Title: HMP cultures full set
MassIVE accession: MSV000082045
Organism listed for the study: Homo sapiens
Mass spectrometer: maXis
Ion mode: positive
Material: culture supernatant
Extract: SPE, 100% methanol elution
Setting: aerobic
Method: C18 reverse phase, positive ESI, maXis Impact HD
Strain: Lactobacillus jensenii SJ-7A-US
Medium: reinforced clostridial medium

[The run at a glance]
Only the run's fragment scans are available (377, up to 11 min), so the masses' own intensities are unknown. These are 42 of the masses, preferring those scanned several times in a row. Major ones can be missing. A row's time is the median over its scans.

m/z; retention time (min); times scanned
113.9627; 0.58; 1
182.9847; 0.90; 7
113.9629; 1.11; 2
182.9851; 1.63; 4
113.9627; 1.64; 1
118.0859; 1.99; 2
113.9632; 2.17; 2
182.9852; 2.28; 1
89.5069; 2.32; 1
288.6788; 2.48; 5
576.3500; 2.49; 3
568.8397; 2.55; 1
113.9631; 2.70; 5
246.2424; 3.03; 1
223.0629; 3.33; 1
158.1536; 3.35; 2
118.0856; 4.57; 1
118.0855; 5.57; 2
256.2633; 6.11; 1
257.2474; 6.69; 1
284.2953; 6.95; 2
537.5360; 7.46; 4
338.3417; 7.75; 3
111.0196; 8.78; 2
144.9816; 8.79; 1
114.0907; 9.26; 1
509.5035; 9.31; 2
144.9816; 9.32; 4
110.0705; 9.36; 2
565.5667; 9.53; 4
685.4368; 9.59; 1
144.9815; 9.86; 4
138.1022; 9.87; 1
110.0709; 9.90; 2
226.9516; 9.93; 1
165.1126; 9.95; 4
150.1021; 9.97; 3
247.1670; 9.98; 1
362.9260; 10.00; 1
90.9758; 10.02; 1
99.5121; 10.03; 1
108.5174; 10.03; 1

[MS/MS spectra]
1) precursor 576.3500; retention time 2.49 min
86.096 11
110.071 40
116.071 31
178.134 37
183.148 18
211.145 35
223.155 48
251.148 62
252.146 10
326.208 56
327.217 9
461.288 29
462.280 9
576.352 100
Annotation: Ion C28H46N7O6+, likely [M+H]+ of C28H45N7O6; structure open.
Assigned peaks:
  576.352 = C28H46N7O6+ (precursor)
  462.280 = C22H36N7O4+
  223.155 = C11H19N4O+
  211.145 = C11H19N2O2+
  183.148 = C10H19N2O+
  178.134 = C10H16N3+
  116.071 = C5H10NO2+
  110.071 = C5H8N3+
  86.096 = C5H12N+
Structure candidates for C28H45N7O6 [M+H]+, most likely first:
  CC(C)CC(NC(=O)C1CCCN1C(=O)C(CC(C)C)NC(=O)C(N)Cc1cnc[nH]1)C(=O)N1CCCC1C(=O)O (13%)
  CCC(C)C(NC(=O)C1CCCN1C(=O)C(NC(=O)C(N)Cc1cnc[nH]1)C(C)CC)C(=O)N1CCCC1C(=O)O (in silico) (4%)
  CCC(C)C(NC(=O)C(N)Cc1cnc[nH]1)C(=O)N1CCCC1C(=O)NC(CC(C)C)C(=O)N1CCCC1C(=O)O (in silico) (3%)
  something else (80%)

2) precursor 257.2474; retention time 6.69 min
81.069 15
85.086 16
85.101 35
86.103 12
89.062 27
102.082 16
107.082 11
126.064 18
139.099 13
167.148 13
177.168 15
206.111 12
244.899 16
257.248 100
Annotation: Ion C16H33O2+, likely [M+H]+ of C16H32O2; structure open.

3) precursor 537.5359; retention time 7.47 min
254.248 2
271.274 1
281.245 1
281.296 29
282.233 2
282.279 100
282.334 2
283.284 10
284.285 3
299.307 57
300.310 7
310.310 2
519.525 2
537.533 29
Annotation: Tentatively N-[2-(hexadecanoylamino)ethyl]hexadecanamide, CCCCCCCCCCCCCCCC(=O)NCCNC(=O)CCCCCCCCCCCCCCC or a related isomer (C34H68N2O2, [M+H]+).
Assigned peaks:
  537.533 = C34H69N2O2+ (precursor)
  299.307 = C18H39N2O+
  282.279 = C18H36NO+
  281.296 = C18H37N2+

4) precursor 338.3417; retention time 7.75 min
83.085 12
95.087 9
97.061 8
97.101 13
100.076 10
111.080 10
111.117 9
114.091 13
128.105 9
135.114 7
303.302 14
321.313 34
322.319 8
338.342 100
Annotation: Ion C22H44NO+, likely [M+H]+ of C22H43NO; structure open.
Assigned peaks:
  338.342 = C22H44NO+ (precursor)
  321.313 = C22H41O+ loss of NH3
  303.302 = C22H39+ loss of H2O + NH3
  114.091 = C6H12NO+
  111.117 = C8H15+
  111.080 = C7H11O+
  100.076 = C5H10NO+
  97.101 = C7H13+
  83.085 = C6H11+

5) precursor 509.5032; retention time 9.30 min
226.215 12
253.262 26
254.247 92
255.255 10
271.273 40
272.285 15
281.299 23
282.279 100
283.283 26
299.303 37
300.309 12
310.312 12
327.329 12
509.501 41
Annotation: Ion C32H65N2O2+, likely [M+H]+ of C32H64N2O2; structure open. Likely class: Fatty Acyls.
Assigned peaks:
  509.501 = C32H65N2O2+ (precursor)
  299.303 = C18H39N2O+
  282.279 = C18H36NO+
  271.273 = C16H35N2O+
  254.247 = C16H32NO+
  253.262 = C16H33N2+
  226.215 = C14H28NO+
Structure candidates for C32H64N2O2 [M+H]+, most likely first:
  N-[2-(tetradecanoylamino)ethyl]hexadecanamide, CCCCCCCCCCCCCCCC(=O)NCCNC(=O)CCCCCCCCCCCCC (50%)
  something else (50%)

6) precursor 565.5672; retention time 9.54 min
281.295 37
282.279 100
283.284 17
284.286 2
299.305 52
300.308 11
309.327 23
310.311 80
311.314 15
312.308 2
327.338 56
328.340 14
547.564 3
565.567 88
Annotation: [M+H]+ of C36H72N2O2; probably N-[2-(hexadecanoylamino)ethyl]octadecanamide, CCCCCCCCCCCCCCCCCC(=O)NCCNC(=O)CCCCCCCCCCCCCCC or a near isomer.
Assigned peaks:
  565.567 = C36H73N2O2+ (precursor)
  327.338 = C20H43N2O+
  310.311 = C20H40NO+
  309.327 = C20H41N2+
  299.305 = C18H39N2O+
  282.279 = C18H36NO+
  281.295 = C18H37N2+

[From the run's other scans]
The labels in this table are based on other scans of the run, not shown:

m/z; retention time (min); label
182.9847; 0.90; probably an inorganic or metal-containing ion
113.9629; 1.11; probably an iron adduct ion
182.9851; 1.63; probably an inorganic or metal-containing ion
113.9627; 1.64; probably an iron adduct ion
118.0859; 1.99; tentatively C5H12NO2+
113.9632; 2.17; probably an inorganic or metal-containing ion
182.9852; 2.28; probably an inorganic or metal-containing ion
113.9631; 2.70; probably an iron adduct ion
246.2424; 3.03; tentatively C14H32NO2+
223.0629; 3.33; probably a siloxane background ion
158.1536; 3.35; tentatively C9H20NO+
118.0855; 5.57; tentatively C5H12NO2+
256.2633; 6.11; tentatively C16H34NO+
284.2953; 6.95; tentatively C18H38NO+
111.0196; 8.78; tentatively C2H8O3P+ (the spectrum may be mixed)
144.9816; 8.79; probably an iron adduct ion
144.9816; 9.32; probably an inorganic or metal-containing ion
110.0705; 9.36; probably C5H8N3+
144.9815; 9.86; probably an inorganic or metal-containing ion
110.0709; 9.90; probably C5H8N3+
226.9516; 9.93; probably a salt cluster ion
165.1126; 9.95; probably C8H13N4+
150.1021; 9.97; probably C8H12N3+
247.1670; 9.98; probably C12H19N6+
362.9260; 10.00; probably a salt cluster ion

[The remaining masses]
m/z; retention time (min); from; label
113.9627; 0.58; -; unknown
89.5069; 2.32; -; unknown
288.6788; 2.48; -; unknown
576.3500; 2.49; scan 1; probably C28H45N7O6 [M+H]+
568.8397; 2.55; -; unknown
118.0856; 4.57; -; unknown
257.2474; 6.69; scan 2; probably C16H32O2 [M+H]+
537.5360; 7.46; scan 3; tentatively N-[2-(hexadecanoylamino)ethyl]hexadecanamide or an isomer, C34H68N2O2 [M+H]+, usually a lab contaminant
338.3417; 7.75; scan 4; probably C22H43NO [M+H]+
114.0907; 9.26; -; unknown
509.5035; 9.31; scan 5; probably C32H64N2O2 [M+H]+
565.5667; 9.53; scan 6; likely N-[2-(hexadecanoylamino)ethyl]octadecanamide or an isomer, C36H72N2O2 [M+H]+, usually a lab contaminant
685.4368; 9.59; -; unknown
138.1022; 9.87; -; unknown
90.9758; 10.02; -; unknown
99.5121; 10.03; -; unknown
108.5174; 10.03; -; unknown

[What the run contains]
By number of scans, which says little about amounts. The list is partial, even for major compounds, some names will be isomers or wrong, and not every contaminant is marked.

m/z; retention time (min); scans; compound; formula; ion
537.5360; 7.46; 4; tentatively N-[2-(hexadecanoylamino)ethyl]hexadecanamide or an isomer, usually a lab contaminant; C34H68N2O2; [M+H]+
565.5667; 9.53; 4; likely N-[2-(hexadecanoylamino)ethyl]octadecanamide or an isomer, usually a lab contaminant; C36H72N2O2; [M+H]+